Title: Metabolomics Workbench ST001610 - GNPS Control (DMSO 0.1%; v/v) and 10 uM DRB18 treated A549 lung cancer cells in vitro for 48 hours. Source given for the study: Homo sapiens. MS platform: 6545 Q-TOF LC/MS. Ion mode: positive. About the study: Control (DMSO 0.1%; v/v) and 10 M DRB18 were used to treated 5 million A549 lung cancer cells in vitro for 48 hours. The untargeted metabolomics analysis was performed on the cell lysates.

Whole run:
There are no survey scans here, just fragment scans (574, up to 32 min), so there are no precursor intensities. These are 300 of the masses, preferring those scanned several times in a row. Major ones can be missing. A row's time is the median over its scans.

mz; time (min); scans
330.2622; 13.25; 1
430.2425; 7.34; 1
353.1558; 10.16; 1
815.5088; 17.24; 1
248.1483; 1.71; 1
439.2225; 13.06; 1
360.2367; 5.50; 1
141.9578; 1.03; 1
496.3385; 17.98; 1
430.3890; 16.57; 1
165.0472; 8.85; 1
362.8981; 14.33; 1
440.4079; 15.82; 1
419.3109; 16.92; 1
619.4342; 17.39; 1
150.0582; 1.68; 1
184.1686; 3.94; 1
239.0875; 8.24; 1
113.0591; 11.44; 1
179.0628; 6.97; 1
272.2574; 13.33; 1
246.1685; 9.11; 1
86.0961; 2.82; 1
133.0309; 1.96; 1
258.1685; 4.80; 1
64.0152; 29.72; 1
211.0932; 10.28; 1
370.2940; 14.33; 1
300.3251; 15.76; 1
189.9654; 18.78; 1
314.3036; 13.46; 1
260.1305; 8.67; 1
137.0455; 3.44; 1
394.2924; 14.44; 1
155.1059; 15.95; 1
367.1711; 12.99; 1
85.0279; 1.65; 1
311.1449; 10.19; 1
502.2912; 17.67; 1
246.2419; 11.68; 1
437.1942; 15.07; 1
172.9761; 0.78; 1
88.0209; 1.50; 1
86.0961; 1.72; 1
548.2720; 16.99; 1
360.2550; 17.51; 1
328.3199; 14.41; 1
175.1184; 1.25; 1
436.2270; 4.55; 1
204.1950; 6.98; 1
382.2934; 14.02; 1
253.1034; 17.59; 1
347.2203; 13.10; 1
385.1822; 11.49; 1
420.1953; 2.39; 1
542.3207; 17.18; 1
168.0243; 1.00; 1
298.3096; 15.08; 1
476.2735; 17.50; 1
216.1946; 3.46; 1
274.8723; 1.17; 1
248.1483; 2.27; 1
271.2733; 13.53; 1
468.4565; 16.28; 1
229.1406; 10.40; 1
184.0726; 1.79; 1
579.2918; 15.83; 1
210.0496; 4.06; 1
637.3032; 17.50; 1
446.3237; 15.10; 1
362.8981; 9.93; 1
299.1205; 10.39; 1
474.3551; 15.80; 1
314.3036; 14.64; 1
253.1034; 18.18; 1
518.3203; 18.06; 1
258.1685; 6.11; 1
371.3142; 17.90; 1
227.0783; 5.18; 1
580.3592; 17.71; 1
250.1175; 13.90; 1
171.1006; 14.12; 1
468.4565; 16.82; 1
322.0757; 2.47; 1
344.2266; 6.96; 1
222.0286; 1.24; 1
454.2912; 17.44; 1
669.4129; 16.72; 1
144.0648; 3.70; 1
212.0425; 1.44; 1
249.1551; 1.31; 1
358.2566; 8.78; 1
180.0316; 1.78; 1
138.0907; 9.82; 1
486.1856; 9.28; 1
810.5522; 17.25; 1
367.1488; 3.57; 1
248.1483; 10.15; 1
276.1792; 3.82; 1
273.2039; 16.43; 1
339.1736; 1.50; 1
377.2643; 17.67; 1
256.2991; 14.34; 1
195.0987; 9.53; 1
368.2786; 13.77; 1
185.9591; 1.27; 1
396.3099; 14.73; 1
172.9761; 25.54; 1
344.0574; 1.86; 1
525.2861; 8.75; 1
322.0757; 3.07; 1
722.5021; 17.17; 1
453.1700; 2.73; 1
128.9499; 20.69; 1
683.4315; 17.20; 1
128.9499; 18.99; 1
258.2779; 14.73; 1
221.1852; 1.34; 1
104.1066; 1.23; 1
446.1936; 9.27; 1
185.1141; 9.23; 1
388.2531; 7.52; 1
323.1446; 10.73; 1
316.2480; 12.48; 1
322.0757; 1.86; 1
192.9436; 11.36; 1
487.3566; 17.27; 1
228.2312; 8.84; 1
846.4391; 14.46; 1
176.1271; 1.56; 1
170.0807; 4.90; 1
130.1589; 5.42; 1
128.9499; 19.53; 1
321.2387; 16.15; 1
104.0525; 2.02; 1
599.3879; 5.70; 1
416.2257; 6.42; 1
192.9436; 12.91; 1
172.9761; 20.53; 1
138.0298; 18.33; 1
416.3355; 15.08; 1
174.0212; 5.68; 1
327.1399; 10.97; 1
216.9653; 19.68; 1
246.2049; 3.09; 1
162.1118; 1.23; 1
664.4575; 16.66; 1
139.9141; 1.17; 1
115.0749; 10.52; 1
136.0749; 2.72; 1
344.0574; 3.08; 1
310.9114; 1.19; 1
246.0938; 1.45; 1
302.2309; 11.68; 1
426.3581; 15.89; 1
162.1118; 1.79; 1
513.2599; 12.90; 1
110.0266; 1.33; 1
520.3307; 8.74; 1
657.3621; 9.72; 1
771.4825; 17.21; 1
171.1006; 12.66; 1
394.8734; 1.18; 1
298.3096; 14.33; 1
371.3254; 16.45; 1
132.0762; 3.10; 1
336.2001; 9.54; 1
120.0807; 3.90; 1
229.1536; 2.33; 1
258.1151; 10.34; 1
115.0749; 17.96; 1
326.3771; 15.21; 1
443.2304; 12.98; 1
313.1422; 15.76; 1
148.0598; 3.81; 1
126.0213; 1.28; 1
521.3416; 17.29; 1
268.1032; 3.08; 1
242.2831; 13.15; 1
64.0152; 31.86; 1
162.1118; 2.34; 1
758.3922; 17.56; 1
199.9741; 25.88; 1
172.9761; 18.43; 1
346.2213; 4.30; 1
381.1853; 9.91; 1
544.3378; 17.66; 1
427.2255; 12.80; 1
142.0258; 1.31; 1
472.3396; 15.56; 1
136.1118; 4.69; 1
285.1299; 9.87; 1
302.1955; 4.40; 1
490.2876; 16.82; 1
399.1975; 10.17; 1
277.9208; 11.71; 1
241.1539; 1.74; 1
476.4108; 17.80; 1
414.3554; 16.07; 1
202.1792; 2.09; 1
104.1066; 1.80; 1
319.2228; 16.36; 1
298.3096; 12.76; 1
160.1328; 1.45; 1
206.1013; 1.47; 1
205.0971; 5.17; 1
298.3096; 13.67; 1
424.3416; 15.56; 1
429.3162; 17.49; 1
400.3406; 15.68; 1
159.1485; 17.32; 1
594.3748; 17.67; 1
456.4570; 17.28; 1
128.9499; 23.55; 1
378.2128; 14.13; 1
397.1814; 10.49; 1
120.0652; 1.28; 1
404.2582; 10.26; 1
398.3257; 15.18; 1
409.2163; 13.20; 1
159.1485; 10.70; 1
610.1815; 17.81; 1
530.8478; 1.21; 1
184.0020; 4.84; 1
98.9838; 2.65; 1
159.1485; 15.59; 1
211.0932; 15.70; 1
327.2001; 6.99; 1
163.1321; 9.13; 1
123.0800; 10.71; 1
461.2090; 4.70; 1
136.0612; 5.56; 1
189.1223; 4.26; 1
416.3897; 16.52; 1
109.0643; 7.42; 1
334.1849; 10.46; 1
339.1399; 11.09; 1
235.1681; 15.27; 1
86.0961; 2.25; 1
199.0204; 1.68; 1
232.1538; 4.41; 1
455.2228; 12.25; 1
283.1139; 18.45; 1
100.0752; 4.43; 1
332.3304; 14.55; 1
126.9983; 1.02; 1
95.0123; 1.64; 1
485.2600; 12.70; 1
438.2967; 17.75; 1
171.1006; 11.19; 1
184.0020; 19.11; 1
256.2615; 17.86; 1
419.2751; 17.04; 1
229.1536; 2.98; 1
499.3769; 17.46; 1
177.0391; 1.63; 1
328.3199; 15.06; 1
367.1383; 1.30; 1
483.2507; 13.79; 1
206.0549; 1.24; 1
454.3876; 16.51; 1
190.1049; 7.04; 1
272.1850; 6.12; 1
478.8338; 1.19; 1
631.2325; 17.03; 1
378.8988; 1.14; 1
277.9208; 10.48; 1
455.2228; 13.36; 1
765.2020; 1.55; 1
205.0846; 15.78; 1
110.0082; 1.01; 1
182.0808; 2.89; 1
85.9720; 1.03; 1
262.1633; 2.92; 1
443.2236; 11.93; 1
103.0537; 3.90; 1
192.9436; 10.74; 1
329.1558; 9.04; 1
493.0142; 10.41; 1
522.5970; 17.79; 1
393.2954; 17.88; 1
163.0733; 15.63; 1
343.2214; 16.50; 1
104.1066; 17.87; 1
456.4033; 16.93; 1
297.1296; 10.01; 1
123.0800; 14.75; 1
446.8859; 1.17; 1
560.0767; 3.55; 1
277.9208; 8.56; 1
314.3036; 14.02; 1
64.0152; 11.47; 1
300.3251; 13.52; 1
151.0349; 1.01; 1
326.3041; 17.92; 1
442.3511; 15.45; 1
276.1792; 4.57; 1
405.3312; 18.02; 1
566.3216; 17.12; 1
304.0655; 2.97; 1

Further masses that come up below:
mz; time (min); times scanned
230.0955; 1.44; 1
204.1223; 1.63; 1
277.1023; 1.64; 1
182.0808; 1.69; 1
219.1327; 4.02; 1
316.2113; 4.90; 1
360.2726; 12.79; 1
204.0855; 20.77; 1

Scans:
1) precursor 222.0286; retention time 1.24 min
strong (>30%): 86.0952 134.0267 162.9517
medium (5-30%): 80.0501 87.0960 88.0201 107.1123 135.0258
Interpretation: [M+K]+ of C5H14NO4P; best candidate, uncertain: Phosphocholine, C[N+](C)(C)CCOP(=O)([O-])O.

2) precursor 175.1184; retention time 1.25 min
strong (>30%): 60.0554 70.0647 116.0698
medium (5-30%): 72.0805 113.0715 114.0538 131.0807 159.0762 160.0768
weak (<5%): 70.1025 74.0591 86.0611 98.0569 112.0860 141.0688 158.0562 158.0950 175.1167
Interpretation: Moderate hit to Arginine, C(CCNC(=N)N)C(N)C(=O)O; C6H14N4O2 as [M+H]+. The formula is firmer than the structure. Belongs to Organic acids and derivatives > Carboxylic acids and derivatives.
Peak assignments: 70.0647: C4H8N+; 72.0805: C4H10N+; 112.0860: C5H10N3+ (CH5NO2 lost); 116.0698: C5H10NO2+ (CH5N3 lost)

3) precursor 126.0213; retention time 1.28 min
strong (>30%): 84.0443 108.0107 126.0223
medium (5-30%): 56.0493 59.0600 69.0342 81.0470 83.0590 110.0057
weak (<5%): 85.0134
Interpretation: [M+H]+ of C2H7NO3S, probably Taurine, NCCS(=O)(=O)O. Much of the strong signal is not assigned to this ion.

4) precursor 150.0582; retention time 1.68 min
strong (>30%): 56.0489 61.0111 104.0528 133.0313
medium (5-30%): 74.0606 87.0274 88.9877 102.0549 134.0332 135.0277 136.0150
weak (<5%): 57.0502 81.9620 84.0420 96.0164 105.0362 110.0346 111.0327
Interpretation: Putatively Methionine (C5H11NO2S, [M+H]+): CSCCC(N)C(=O)O.
Peak assignments: 56.0489: C3H6N+ (C2H6O2S lost); 61.0111: C2H5S+ (C3H7NO2 lost); 74.0606: C3H8NO+ (C2H4OS lost); 87.0274: C4H7S+ (CH5NO2 lost); 102.0549: C4H8NO2+ (CH4S lost); 104.0528: C4H10NS+ (CH2O2 lost); 105.0362: C4H9OS+ (CH3NO lost); 133.0313: C5H9O2S+ (NH3 lost)

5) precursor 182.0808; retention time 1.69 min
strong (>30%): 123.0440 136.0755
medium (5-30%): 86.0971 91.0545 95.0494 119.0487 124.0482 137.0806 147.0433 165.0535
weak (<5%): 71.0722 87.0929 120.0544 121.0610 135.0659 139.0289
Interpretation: Level 2: Tyrosine | C9H11NO3 | [M+H]+ | NC(Cc1ccc(O)cc1)C(=O)O. Compound class: Carboxylic acids and derivatives.
Peak assignments: 91.0545: C7H7+ (C2H5NO3 lost); 95.0494: C6H7O+ (C3H5NO2 lost); 119.0487: C8H7O+ (CH5NO2 lost); 123.0440: C7H7O2+ (C2H5NO lost); 136.0755: C8H10NO+ (CH2O2 lost); 147.0433: C9H7O2+ (H2O + NH3 lost); 165.0535: C9H9O3+ (NH3 lost)

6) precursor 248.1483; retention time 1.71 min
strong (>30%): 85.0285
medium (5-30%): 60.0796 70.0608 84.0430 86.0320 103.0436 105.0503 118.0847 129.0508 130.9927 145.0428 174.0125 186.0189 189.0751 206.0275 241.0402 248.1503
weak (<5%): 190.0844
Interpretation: Level 3: CAR 4:0;O | C11H21NO5 | [M+H]+.
Peak assignments: 60.0796: C3H10N+; 85.0285: C4H5O2+; 189.0751: C8H13O5+ (C3H9N lost); 248.1503: precursor

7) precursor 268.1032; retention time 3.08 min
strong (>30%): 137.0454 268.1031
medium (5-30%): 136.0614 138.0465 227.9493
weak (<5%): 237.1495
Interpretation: [M+H]+ of C10H13N5O4; best candidate, uncertain: Adenosine, Nc1ncnc2c1ncn2C1OC(CO)C(O)C1O. The call may need more than this one scan.
Peak assignments: 136.0614: C5H6N5+; 137.0454: C5H5N4O+; 268.1031: precursor
Possible structures for C10H13N5O4 [M+H]+ (probability): Adenosine, Nc1ncnc2c1ncn2C1OC(CO)C(O)C1O 0.52; something else 0.48

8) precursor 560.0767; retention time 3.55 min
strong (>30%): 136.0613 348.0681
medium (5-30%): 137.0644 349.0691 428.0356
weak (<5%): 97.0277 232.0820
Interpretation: Adenosine 5'-diphosphoribose, Nc1ncnc2c1ncn2C1OC(COP(=O)(O)OP(=O)(O)OCC(O)C(O)C(O)C=O)C(O)C1O or a close isomer (C15H23N5O14P2, [M+H]+). Likely class: Purine nucleotides.
Peak assignments: 97.0277: C5H5O2+
Possible structures for C15H23N5O14P2 [M+H]+ (probability): Adenosine 5'-diphosphoribose, Nc1ncnc2c1ncn2C1OC(COP(=O)(O)OP(=O)(O)OCC2OC(O)C(O)C2O)C(O)C1O 0.13; something else 0.87

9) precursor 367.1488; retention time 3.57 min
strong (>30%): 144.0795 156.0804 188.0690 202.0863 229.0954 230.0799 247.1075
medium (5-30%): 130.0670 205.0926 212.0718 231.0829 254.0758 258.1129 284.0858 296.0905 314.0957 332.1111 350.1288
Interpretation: Likely 1-beta-D-Glucopyranosyl-L-tryptophan, NC(Cc1cn(C2OC(CO)C(O)C(O)C2O)c2ccccc12)C(=O)O or a close isomer (C17H22N2O7, [M+H]+).
Peak assignments: 144.0795: C10H10N+; 156.0804: C11H10N+; 188.0690: C11H10NO2+; 202.0863: C12H12NO2+; 229.0954: C13H13N2O2+; 230.0799: C13H12NO3+; 247.1075: C13H15N2O3+; 258.1129: C15H16NO3+; 296.0905: C17H14NO4+; 332.1111: C17H18NO6+ (H2O + NH3 lost)

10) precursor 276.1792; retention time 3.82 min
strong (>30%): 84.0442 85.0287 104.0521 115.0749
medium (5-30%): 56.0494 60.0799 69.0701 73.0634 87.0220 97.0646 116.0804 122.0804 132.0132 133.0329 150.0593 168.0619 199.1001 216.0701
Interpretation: Level 3: CAR 6:0;O | C13H25NO5 | [M+H]+.
Peak assignments: 56.0494: C3H6N+; 60.0799: C3H10N+; 69.0701: C5H9+; 84.0442: C4H6NO+; 85.0287: C4H5O2+; 97.0646: C6H9O+; 115.0749: C6H11O2+; 122.0804: C4H12NO3+

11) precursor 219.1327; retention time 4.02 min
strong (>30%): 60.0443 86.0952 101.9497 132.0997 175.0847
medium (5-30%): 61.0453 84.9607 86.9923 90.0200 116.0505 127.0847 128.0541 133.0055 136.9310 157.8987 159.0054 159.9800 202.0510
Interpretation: Tentatively Serylleucine, CC(C)CC(NC(=O)C(N)CO)C(=O)O or a related isomer (C9H18N2O4, [M+H]+). Much of the strong signal is not assigned to this ion.

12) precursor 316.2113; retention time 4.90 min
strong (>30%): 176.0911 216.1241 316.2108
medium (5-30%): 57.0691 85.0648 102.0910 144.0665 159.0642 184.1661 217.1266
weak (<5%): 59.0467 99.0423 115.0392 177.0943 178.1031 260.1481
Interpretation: [M+H]+ of C16H29NO5; best candidate, uncertain: COC(=O)CCC(=O)OCCN1C(C)(C)CC(O)CC1(C)C.
Peak assignments: 57.0691: C4H9+; 85.0648: C5H9O+; 102.0910: C5H12NO+; 144.0665: C6H10NO3+; 159.0642: C7H11O4+; 176.0911: C7H14NO4+; 216.1241: C10H18NO4+; 260.1481: C12H22NO5+ (C4H8 lost); 316.2108: precursor
Possible structures for C16H29NO5 [M+H]+ (probability): COC(=O)CCC(=O)OCCN1C(C)(C)CC(O)CC1(C)C 0.64; C=C(CC(=O)OC)OOCCN1C(C)(C)CC(O)CC1(C)C 0.06; COC(=O)CCC(=O)OCCN1C(C)(C)CCC(O)C1(C)C 0.03; something else 0.27

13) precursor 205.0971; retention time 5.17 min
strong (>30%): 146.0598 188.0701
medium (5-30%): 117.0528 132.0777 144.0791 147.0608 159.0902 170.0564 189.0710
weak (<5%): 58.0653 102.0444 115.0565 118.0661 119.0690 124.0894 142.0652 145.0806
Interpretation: Tryptophan, C11H12N2O2, [M+H]+, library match (level 2). SMILES NC(Cc1c[nH]c2ccccc12)C(=O)O The spectrum does not separate it from O=C(O)CNCc1c[nH]c2ccccc12.
Peak assignments: 118.0661: C8H8N+ (C3H5NO2 lost); 142.0652: C10H8N+ (CH5NO2 lost); 146.0598: C9H8NO+ (C2H5NO lost); 188.0701: C11H10NO2+ (NH3 lost)

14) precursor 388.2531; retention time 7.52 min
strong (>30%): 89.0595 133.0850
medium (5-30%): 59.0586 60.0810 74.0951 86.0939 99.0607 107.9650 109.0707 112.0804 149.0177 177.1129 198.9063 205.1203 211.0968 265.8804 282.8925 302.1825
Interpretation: [M+NH4]+ of C16H34O9, probably Octaethylene glycol, OCCOCCOCCOCCOCCOCCOCCOCCO.
Peak assignments: 89.0595: C4H9O2+ (piece *CCOCCO); 133.0850: C6H13O3+ (piece *CCOCCOCCO); 177.1129: C8H17O4+ (piece *CCOCCOCCOCCO); 211.0968: C11H15O4+
Possible structures for C16H34O9 [M+NH4]+ (probability): Octaethylene glycol, OCCOCCOCCOCCOCCOCCOCCOCCO 0.83; something else 0.17

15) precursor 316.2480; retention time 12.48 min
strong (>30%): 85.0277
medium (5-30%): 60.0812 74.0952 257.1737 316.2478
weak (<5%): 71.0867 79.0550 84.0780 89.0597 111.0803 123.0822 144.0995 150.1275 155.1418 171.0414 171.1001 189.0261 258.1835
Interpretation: Fragments are those of a acylcarnitine. Mass fits CAR 10:0, C17H33NO4, as [M+H]+. Branching and the place of the chain on the backbone are not determined.
Peak assignments: 60.0812: C3H10N+; 74.0952: C4H12N+; 85.0277: C4H5O2+; 150.1275: C10H16N+; 257.1737: C14H25O4+ (C3H9N lost); 316.2478: precursor

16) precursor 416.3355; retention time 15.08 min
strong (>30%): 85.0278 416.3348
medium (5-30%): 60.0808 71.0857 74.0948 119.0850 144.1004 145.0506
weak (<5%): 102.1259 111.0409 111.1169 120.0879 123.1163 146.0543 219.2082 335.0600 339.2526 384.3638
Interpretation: Fragments are those of a acylcarnitine. Mass fits CAR 16:0;O, C23H45NO5, as [M+H]+.
Peak assignments: 60.0808: C3H10N+; 71.0857: C5H11+; 85.0278: C4H5O2+; 119.0850: C9H11+; 123.1163: C9H15+; 145.0506: C6H9O4+; 416.3348: precursor

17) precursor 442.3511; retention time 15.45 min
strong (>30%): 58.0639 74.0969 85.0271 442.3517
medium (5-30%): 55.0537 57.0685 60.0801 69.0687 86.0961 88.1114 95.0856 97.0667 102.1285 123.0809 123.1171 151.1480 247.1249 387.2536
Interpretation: Fragments are those of a acylcarnitine. Mass fits CAR 18:1;O, C25H47NO5, as [M+H]+.
Peak assignments: 55.0537: C4H7+; 58.0639: C3H8N+; 60.0801: C3H10N+; 69.0687: C5H9+; 74.0969: C4H12N+; 85.0271: C4H5O2+; 86.0961: C5H12N+; 88.1114: C5H14N+; 95.0856: C7H11+; 102.1285: C6H16N+; 123.0809: C8H11O+; 123.1171: C9H15+; 151.1480: C11H19+; 442.3517: precursor

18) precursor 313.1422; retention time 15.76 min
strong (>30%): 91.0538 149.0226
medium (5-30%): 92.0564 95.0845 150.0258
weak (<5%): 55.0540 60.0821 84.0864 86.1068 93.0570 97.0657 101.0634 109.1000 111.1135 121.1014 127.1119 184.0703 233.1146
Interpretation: Likely Benzyl butyl phthalate, CCCCOC(=O)c1ccccc1C(=O)OCc1ccccc1 or a close isomer (C19H20O4, [M+H]+). Likely class: Benzene and substituted derivatives.
Peak assignments: 91.0538: C7H7+; 95.0845: C7H11+; 97.0657: C6H9O+; 109.1000: C8H13+; 149.0226: C8H5O3+

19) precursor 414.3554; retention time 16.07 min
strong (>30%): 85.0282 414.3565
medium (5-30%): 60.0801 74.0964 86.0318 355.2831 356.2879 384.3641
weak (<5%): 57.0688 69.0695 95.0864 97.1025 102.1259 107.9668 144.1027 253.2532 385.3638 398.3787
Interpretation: Fragments are those of a acylcarnitine. Mass fits CAR 17:0, C24H47NO4, as [M+H]+.
Peak assignments: 60.0801: C3H10N+; 74.0964: C4H12N+; 85.0282: C4H5O2+; 144.1027: C7H14NO2+; 253.2532: C17H33O+; 355.2831: C21H39O4+ (C3H9N lost); 414.3565: precursor

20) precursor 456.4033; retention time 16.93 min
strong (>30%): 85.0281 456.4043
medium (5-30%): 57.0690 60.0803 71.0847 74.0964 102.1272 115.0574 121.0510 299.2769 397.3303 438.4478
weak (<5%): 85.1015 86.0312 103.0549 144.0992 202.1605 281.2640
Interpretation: [M+H]+ of CAR 20:0, C27H53NO4 (rule-based lipid annotation).
Peak assignments: 57.0690: C4H9+; 60.0803: C3H10N+; 71.0847: C5H11+; 74.0964: C4H12N+; 85.0281: C4H5O2+; 102.1272: C6H16N+; 397.3303: C24H45O4+ (C3H9N lost); 456.4043: precursor

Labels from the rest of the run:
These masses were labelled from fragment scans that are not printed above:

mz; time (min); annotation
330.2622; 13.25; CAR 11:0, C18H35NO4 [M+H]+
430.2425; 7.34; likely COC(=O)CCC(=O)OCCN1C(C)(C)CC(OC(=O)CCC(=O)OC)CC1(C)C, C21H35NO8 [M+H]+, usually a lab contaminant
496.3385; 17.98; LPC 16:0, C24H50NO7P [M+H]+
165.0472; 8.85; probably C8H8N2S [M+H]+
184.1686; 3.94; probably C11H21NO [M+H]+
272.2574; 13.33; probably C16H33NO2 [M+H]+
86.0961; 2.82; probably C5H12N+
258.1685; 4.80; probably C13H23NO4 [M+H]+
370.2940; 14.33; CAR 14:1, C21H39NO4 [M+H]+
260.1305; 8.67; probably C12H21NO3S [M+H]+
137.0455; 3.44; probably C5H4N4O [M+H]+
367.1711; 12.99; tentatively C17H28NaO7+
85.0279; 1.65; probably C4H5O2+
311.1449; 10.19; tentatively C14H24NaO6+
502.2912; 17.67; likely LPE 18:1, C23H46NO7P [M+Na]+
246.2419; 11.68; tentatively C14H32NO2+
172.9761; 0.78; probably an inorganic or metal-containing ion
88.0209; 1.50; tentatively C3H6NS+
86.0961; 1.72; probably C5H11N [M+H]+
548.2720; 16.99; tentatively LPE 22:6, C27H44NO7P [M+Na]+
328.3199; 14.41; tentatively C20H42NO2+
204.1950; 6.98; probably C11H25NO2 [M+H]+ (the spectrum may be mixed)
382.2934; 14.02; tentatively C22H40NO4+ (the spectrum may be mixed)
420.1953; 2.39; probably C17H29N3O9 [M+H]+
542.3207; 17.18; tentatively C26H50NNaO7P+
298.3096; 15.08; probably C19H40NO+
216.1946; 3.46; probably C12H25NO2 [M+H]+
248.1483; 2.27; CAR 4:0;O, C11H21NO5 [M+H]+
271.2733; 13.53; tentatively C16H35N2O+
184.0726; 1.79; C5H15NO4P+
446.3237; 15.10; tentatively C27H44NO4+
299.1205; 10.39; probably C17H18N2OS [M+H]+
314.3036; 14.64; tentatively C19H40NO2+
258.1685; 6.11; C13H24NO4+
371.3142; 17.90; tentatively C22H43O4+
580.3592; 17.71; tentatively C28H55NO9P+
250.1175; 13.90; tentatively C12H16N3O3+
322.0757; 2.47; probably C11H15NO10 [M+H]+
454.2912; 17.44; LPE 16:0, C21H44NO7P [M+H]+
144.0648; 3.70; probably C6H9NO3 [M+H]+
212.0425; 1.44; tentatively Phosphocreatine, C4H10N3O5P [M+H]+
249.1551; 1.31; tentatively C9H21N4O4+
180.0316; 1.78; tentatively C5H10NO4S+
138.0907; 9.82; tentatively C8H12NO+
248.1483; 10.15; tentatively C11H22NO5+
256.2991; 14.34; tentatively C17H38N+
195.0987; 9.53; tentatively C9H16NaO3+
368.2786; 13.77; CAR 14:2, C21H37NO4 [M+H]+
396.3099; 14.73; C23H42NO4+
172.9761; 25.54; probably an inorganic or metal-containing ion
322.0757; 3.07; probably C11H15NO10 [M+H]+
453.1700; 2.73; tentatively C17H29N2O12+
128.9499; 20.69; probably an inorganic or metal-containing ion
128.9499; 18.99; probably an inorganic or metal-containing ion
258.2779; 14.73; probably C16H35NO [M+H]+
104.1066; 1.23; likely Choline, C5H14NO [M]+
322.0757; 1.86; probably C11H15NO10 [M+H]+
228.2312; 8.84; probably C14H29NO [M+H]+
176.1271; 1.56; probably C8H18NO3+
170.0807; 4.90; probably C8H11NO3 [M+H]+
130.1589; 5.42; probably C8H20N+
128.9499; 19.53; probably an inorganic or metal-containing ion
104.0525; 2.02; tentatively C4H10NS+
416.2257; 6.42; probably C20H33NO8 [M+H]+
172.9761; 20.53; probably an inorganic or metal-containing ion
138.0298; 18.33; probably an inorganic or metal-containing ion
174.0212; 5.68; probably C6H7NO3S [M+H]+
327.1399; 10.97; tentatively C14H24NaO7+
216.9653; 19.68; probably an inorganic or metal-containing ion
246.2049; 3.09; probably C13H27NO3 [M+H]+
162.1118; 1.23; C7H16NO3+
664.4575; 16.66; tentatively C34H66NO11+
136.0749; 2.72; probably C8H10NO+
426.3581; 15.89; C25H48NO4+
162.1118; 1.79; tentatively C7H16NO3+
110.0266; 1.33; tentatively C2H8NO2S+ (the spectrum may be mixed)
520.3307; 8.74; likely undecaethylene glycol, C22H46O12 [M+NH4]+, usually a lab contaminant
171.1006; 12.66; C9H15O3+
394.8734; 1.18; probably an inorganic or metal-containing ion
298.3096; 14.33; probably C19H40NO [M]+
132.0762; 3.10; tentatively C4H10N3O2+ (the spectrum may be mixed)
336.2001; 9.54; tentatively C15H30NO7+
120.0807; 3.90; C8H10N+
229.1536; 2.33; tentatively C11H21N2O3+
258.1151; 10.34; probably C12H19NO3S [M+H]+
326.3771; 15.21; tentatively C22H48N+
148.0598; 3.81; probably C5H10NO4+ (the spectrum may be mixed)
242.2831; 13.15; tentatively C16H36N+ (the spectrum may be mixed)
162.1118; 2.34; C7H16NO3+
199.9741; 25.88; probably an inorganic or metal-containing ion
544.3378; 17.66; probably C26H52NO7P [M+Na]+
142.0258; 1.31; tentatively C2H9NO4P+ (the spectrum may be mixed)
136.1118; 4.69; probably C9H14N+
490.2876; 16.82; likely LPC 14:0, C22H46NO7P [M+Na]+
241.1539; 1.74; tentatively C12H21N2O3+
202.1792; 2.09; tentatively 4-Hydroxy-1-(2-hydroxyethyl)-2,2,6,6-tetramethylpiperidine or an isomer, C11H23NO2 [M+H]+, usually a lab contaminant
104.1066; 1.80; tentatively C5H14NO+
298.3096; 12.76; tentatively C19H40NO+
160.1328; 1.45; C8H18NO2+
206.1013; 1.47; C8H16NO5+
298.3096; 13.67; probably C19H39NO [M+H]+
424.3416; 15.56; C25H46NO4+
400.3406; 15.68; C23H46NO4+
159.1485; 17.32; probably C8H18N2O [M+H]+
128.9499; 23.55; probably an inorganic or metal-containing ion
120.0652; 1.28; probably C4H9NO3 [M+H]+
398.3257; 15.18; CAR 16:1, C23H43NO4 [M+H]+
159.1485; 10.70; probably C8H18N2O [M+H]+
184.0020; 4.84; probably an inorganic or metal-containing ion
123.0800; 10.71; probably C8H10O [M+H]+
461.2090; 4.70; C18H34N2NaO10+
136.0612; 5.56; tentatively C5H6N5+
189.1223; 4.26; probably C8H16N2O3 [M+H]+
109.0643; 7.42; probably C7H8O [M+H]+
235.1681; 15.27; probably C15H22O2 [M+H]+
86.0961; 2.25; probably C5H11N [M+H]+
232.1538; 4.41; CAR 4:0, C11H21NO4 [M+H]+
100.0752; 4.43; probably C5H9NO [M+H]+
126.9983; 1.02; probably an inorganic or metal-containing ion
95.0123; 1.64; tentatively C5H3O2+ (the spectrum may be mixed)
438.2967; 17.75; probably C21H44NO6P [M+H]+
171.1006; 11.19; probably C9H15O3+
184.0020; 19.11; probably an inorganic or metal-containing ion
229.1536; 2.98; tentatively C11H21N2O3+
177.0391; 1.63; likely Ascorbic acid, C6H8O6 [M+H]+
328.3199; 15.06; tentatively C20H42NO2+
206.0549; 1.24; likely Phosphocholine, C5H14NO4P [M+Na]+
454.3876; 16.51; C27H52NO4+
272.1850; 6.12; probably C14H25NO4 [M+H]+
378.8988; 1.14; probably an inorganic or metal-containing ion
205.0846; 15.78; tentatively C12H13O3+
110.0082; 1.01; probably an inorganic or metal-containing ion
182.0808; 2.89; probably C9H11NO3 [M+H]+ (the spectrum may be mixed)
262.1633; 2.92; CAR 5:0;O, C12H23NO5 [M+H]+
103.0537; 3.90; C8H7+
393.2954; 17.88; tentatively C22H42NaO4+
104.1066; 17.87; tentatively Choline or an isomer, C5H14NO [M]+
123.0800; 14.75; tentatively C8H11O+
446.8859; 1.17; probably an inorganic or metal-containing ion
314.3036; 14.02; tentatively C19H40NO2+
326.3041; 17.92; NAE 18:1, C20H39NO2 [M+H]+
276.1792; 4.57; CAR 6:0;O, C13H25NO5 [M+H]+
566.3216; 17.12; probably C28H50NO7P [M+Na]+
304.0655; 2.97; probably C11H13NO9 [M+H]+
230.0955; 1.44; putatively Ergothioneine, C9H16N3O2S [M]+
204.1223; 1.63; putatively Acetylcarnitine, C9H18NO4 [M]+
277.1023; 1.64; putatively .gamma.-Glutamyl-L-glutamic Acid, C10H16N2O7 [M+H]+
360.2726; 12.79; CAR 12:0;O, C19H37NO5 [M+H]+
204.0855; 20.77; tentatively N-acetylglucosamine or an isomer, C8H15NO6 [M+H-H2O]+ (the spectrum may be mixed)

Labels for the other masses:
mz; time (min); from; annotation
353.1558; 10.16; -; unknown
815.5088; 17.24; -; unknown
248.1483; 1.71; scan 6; CAR 4:0;O, C11H21NO5 [M+H]+
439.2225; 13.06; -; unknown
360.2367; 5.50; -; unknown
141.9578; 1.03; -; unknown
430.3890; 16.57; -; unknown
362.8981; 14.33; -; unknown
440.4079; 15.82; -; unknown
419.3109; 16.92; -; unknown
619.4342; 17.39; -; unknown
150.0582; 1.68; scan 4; putatively Methionine, C5H11NO2S [M+H]+
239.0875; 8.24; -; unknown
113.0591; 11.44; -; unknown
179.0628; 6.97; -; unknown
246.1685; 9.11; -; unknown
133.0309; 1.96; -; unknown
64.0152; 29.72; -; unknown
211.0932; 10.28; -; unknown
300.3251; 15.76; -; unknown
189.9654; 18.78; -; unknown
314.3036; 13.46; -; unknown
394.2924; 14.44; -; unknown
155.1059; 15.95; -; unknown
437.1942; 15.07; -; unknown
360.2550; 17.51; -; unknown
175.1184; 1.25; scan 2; tentatively Arginine or an isomer, C6H14N4O2 [M+H]+
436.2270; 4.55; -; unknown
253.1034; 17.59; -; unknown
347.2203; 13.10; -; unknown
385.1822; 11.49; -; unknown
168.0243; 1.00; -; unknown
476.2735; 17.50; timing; probably [M+Na]+ of the molecule that gives 454.2912 (LPE 16:0)
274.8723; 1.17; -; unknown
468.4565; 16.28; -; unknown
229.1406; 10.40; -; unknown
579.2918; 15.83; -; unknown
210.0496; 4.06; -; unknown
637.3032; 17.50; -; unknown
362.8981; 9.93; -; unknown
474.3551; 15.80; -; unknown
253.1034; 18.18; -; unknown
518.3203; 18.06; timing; probably [M+Na]+ of the molecule that gives 496.3385 (LPC 16:0)
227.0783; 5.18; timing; probably [M+Na]+ of the molecule that gives 205.0971 (putatively Tryptophan or an isomer)
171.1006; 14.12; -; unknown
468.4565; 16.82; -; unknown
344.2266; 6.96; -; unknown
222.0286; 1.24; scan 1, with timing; probably [M+K]+ of the molecule that gives 206.0549 (likely Phosphocholine)
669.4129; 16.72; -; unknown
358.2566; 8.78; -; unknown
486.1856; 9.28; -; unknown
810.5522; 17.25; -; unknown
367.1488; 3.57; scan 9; likely 1-beta-D-Glucopyranosyl-L-tryptophan or an isomer, C17H22N2O7 [M+H]+
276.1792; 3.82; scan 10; CAR 6:0;O, C13H25NO5 [M+H]+
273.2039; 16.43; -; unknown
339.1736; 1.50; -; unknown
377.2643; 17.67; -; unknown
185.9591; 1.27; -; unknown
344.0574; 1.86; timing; probably [M+Na]+ of the molecule that gives 322.0757 (C11H15NO10)
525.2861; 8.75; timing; probably [M+Na]+ of the molecule that gives 520.3307 (likely undecaethylene glycol), usually a lab contaminant
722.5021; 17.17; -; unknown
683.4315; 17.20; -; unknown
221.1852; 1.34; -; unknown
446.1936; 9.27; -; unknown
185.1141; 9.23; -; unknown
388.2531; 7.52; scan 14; likely Octaethylene glycol, C16H34O9 [M+NH4]+, usually a lab contaminant
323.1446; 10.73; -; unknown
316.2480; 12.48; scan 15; CAR 10:0, C17H33NO4 [M+H]+
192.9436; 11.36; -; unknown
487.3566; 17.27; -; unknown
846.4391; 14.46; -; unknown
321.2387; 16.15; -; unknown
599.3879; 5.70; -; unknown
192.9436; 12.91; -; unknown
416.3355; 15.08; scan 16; CAR 16:0;O, C23H45NO5 [M+H]+
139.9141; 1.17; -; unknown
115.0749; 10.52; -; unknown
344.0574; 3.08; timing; probably [M+Na]+ of the molecule that gives 322.0757 (C11H15NO10)
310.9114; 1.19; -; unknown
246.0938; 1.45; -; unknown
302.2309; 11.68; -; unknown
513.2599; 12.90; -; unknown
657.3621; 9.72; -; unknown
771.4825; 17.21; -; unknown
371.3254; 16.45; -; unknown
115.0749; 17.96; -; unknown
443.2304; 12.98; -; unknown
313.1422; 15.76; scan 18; likely Benzyl butyl phthalate or an isomer, C19H20O4 [M+H]+, usually a lab contaminant
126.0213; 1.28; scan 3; likely Taurine, C2H7NO3S [M+H]+ (the spectrum may be mixed)
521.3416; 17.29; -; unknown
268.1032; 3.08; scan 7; tentatively Adenosine, C10H13N5O4 [M+H]+
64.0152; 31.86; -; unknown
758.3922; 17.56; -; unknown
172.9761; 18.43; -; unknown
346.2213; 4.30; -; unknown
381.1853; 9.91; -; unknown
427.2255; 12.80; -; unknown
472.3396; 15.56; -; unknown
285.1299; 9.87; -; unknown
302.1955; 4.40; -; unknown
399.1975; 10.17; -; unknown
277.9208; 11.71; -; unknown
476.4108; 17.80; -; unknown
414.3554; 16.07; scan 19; CAR 17:0, C24H47NO4 [M+H]+
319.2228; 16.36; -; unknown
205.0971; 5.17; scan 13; putatively Tryptophan or an isomer, C11H12N2O2 [M+H]+
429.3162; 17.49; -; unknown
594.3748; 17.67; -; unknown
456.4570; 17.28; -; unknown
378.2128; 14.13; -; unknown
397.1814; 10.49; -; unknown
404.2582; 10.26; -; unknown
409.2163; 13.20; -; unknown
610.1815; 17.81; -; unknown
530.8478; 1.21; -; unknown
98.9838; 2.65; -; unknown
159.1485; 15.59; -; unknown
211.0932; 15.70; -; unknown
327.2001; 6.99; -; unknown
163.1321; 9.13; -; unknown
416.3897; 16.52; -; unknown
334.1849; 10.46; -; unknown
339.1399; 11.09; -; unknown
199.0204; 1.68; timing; probably [M+Na]+ of the molecule that gives 177.0391 (likely Ascorbic acid)
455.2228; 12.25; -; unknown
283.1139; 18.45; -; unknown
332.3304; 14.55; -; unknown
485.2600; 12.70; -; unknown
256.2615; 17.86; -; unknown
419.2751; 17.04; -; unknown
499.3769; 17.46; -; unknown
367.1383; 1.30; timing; probably [2M+H]+ of the molecule that gives 206.0549 (likely Phosphocholine)
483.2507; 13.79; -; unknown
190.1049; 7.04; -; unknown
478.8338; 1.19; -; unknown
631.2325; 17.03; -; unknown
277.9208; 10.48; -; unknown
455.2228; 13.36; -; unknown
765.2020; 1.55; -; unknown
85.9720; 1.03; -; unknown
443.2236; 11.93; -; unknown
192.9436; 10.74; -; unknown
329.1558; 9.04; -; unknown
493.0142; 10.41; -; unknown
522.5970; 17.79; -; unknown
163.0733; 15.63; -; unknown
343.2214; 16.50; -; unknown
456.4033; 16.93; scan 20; CAR 20:0, C27H53NO4 [M+H]+
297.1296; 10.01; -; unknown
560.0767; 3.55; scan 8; Adenosine 5'-diphosphoribose or an isomer, C15H23N5O14P2 [M+H]+
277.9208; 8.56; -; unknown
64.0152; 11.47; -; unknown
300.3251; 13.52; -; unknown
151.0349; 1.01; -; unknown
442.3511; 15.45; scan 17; CAR 18:1;O, C25H47NO5 [M+H]+
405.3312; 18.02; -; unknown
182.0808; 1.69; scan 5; putatively Tyrosine, C9H11NO3 [M+H]+
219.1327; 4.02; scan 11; tentatively Serylleucine or an isomer, C9H18N2O4 [M+H]+ (the spectrum may be mixed)
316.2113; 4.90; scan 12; tentatively COC(=O)CCC(=O)OCCN1C(C)(C)CC(O)CC1(C)C, C16H29NO5 [M+H]+, usually a lab contaminant

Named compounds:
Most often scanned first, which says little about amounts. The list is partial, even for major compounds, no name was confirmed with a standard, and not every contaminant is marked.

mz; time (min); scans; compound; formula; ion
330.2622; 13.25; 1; CAR 11:0; C18H35NO4; [M+H]+
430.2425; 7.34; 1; likely COC(=O)CCC(=O)OCCN1C(C)(C)CC(OC(=O)CCC(=O)OC)CC1(C)C, usually a lab contaminant; C21H35NO8; [M+H]+
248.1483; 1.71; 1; CAR 4:0;O; C11H21NO5; [M+H]+
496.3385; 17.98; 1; LPC 16:0; C24H50NO7P; [M+H]+
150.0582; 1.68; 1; putatively Methionine; C5H11NO2S; [M+H]+
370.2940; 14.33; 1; CAR 14:1; C21H39NO4; [M+H]+
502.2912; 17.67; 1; likely LPE 18:1; C23H46NO7P; [M+Na]+
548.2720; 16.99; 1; tentatively LPE 22:6; C27H44NO7P; [M+Na]+
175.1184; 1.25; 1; tentatively Arginine or an isomer; C6H14N4O2; [M+H]+
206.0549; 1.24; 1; likely Phosphocholine; C5H14NO4P; [M+Na]+
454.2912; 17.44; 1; LPE 16:0; C21H44NO7P; [M+H]+
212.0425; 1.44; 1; tentatively Phosphocreatine; C4H10N3O5P; [M+H]+
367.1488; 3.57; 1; likely 1-beta-D-Glucopyranosyl-L-tryptophan or an isomer; C17H22N2O7; [M+H]+
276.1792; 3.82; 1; CAR 6:0;O; C13H25NO5; [M+H]+
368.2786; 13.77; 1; CAR 14:2; C21H37NO4; [M+H]+
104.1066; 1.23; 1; likely Choline; C5H14NO; [M]+
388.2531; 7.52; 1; likely Octaethylene glycol, usually a lab contaminant; C16H34O9; [M+NH4]+
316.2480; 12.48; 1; CAR 10:0; C17H33NO4; [M+H]+
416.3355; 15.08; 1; CAR 16:0;O; C23H45NO5; [M+H]+
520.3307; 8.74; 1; likely undecaethylene glycol, usually a lab contaminant; C22H46O12; [M+NH4]+
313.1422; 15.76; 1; likely Benzyl butyl phthalate or an isomer, usually a lab contaminant; C19H20O4; [M+H]+
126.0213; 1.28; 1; likely Taurine (the spectrum may be mixed); C2H7NO3S; [M+H]+
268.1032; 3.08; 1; tentatively Adenosine; C10H13N5O4; [M+H]+
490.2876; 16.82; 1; likely LPC 14:0; C22H46NO7P; [M+Na]+
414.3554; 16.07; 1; CAR 17:0; C24H47NO4; [M+H]+
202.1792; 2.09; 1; tentatively 4-Hydroxy-1-(2-hydroxyethyl)-2,2,6,6-tetramethylpiperidine or an isomer, usually a lab contaminant; C11H23NO2; [M+H]+
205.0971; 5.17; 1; putatively Tryptophan or an isomer; C11H12N2O2; [M+H]+
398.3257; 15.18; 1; CAR 16:1; C23H43NO4; [M+H]+
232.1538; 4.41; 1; CAR 4:0; C11H21NO4; [M+H]+
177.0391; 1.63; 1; likely Ascorbic acid; C6H8O6; [M+H]+
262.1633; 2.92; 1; CAR 5:0;O; C12H23NO5; [M+H]+
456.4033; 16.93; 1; CAR 20:0; C27H53NO4; [M+H]+
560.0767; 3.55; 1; Adenosine 5'-diphosphoribose or an isomer; C15H23N5O14P2; [M+H]+
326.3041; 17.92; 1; NAE 18:1; C20H39NO2; [M+H]+
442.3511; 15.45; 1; CAR 18:1;O; C25H47NO5; [M+H]+
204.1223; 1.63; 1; putatively Acetylcarnitine; C9H18NO4; [M]+
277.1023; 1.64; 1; putatively .gamma.-Glutamyl-L-glutamic Acid; C10H16N2O7; [M+H]+
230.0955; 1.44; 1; putatively Ergothioneine; C9H16N3O2S; [M]+
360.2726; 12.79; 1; CAR 12:0;O; C19H37NO5; [M+H]+
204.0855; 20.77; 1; tentatively N-acetylglucosamine or an isomer (the spectrum may be mixed); C8H15NO6; [M+H-H2O]+
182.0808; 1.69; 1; putatively Tyrosine; C9H11NO3; [M+H]+
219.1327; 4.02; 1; tentatively Serylleucine or an isomer (the spectrum may be mixed); C9H18N2O4; [M+H]+
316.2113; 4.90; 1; tentatively COC(=O)CCC(=O)OCCN1C(C)(C)CC(O)CC1(C)C, usually a lab contaminant; C16H29NO5; [M+H]+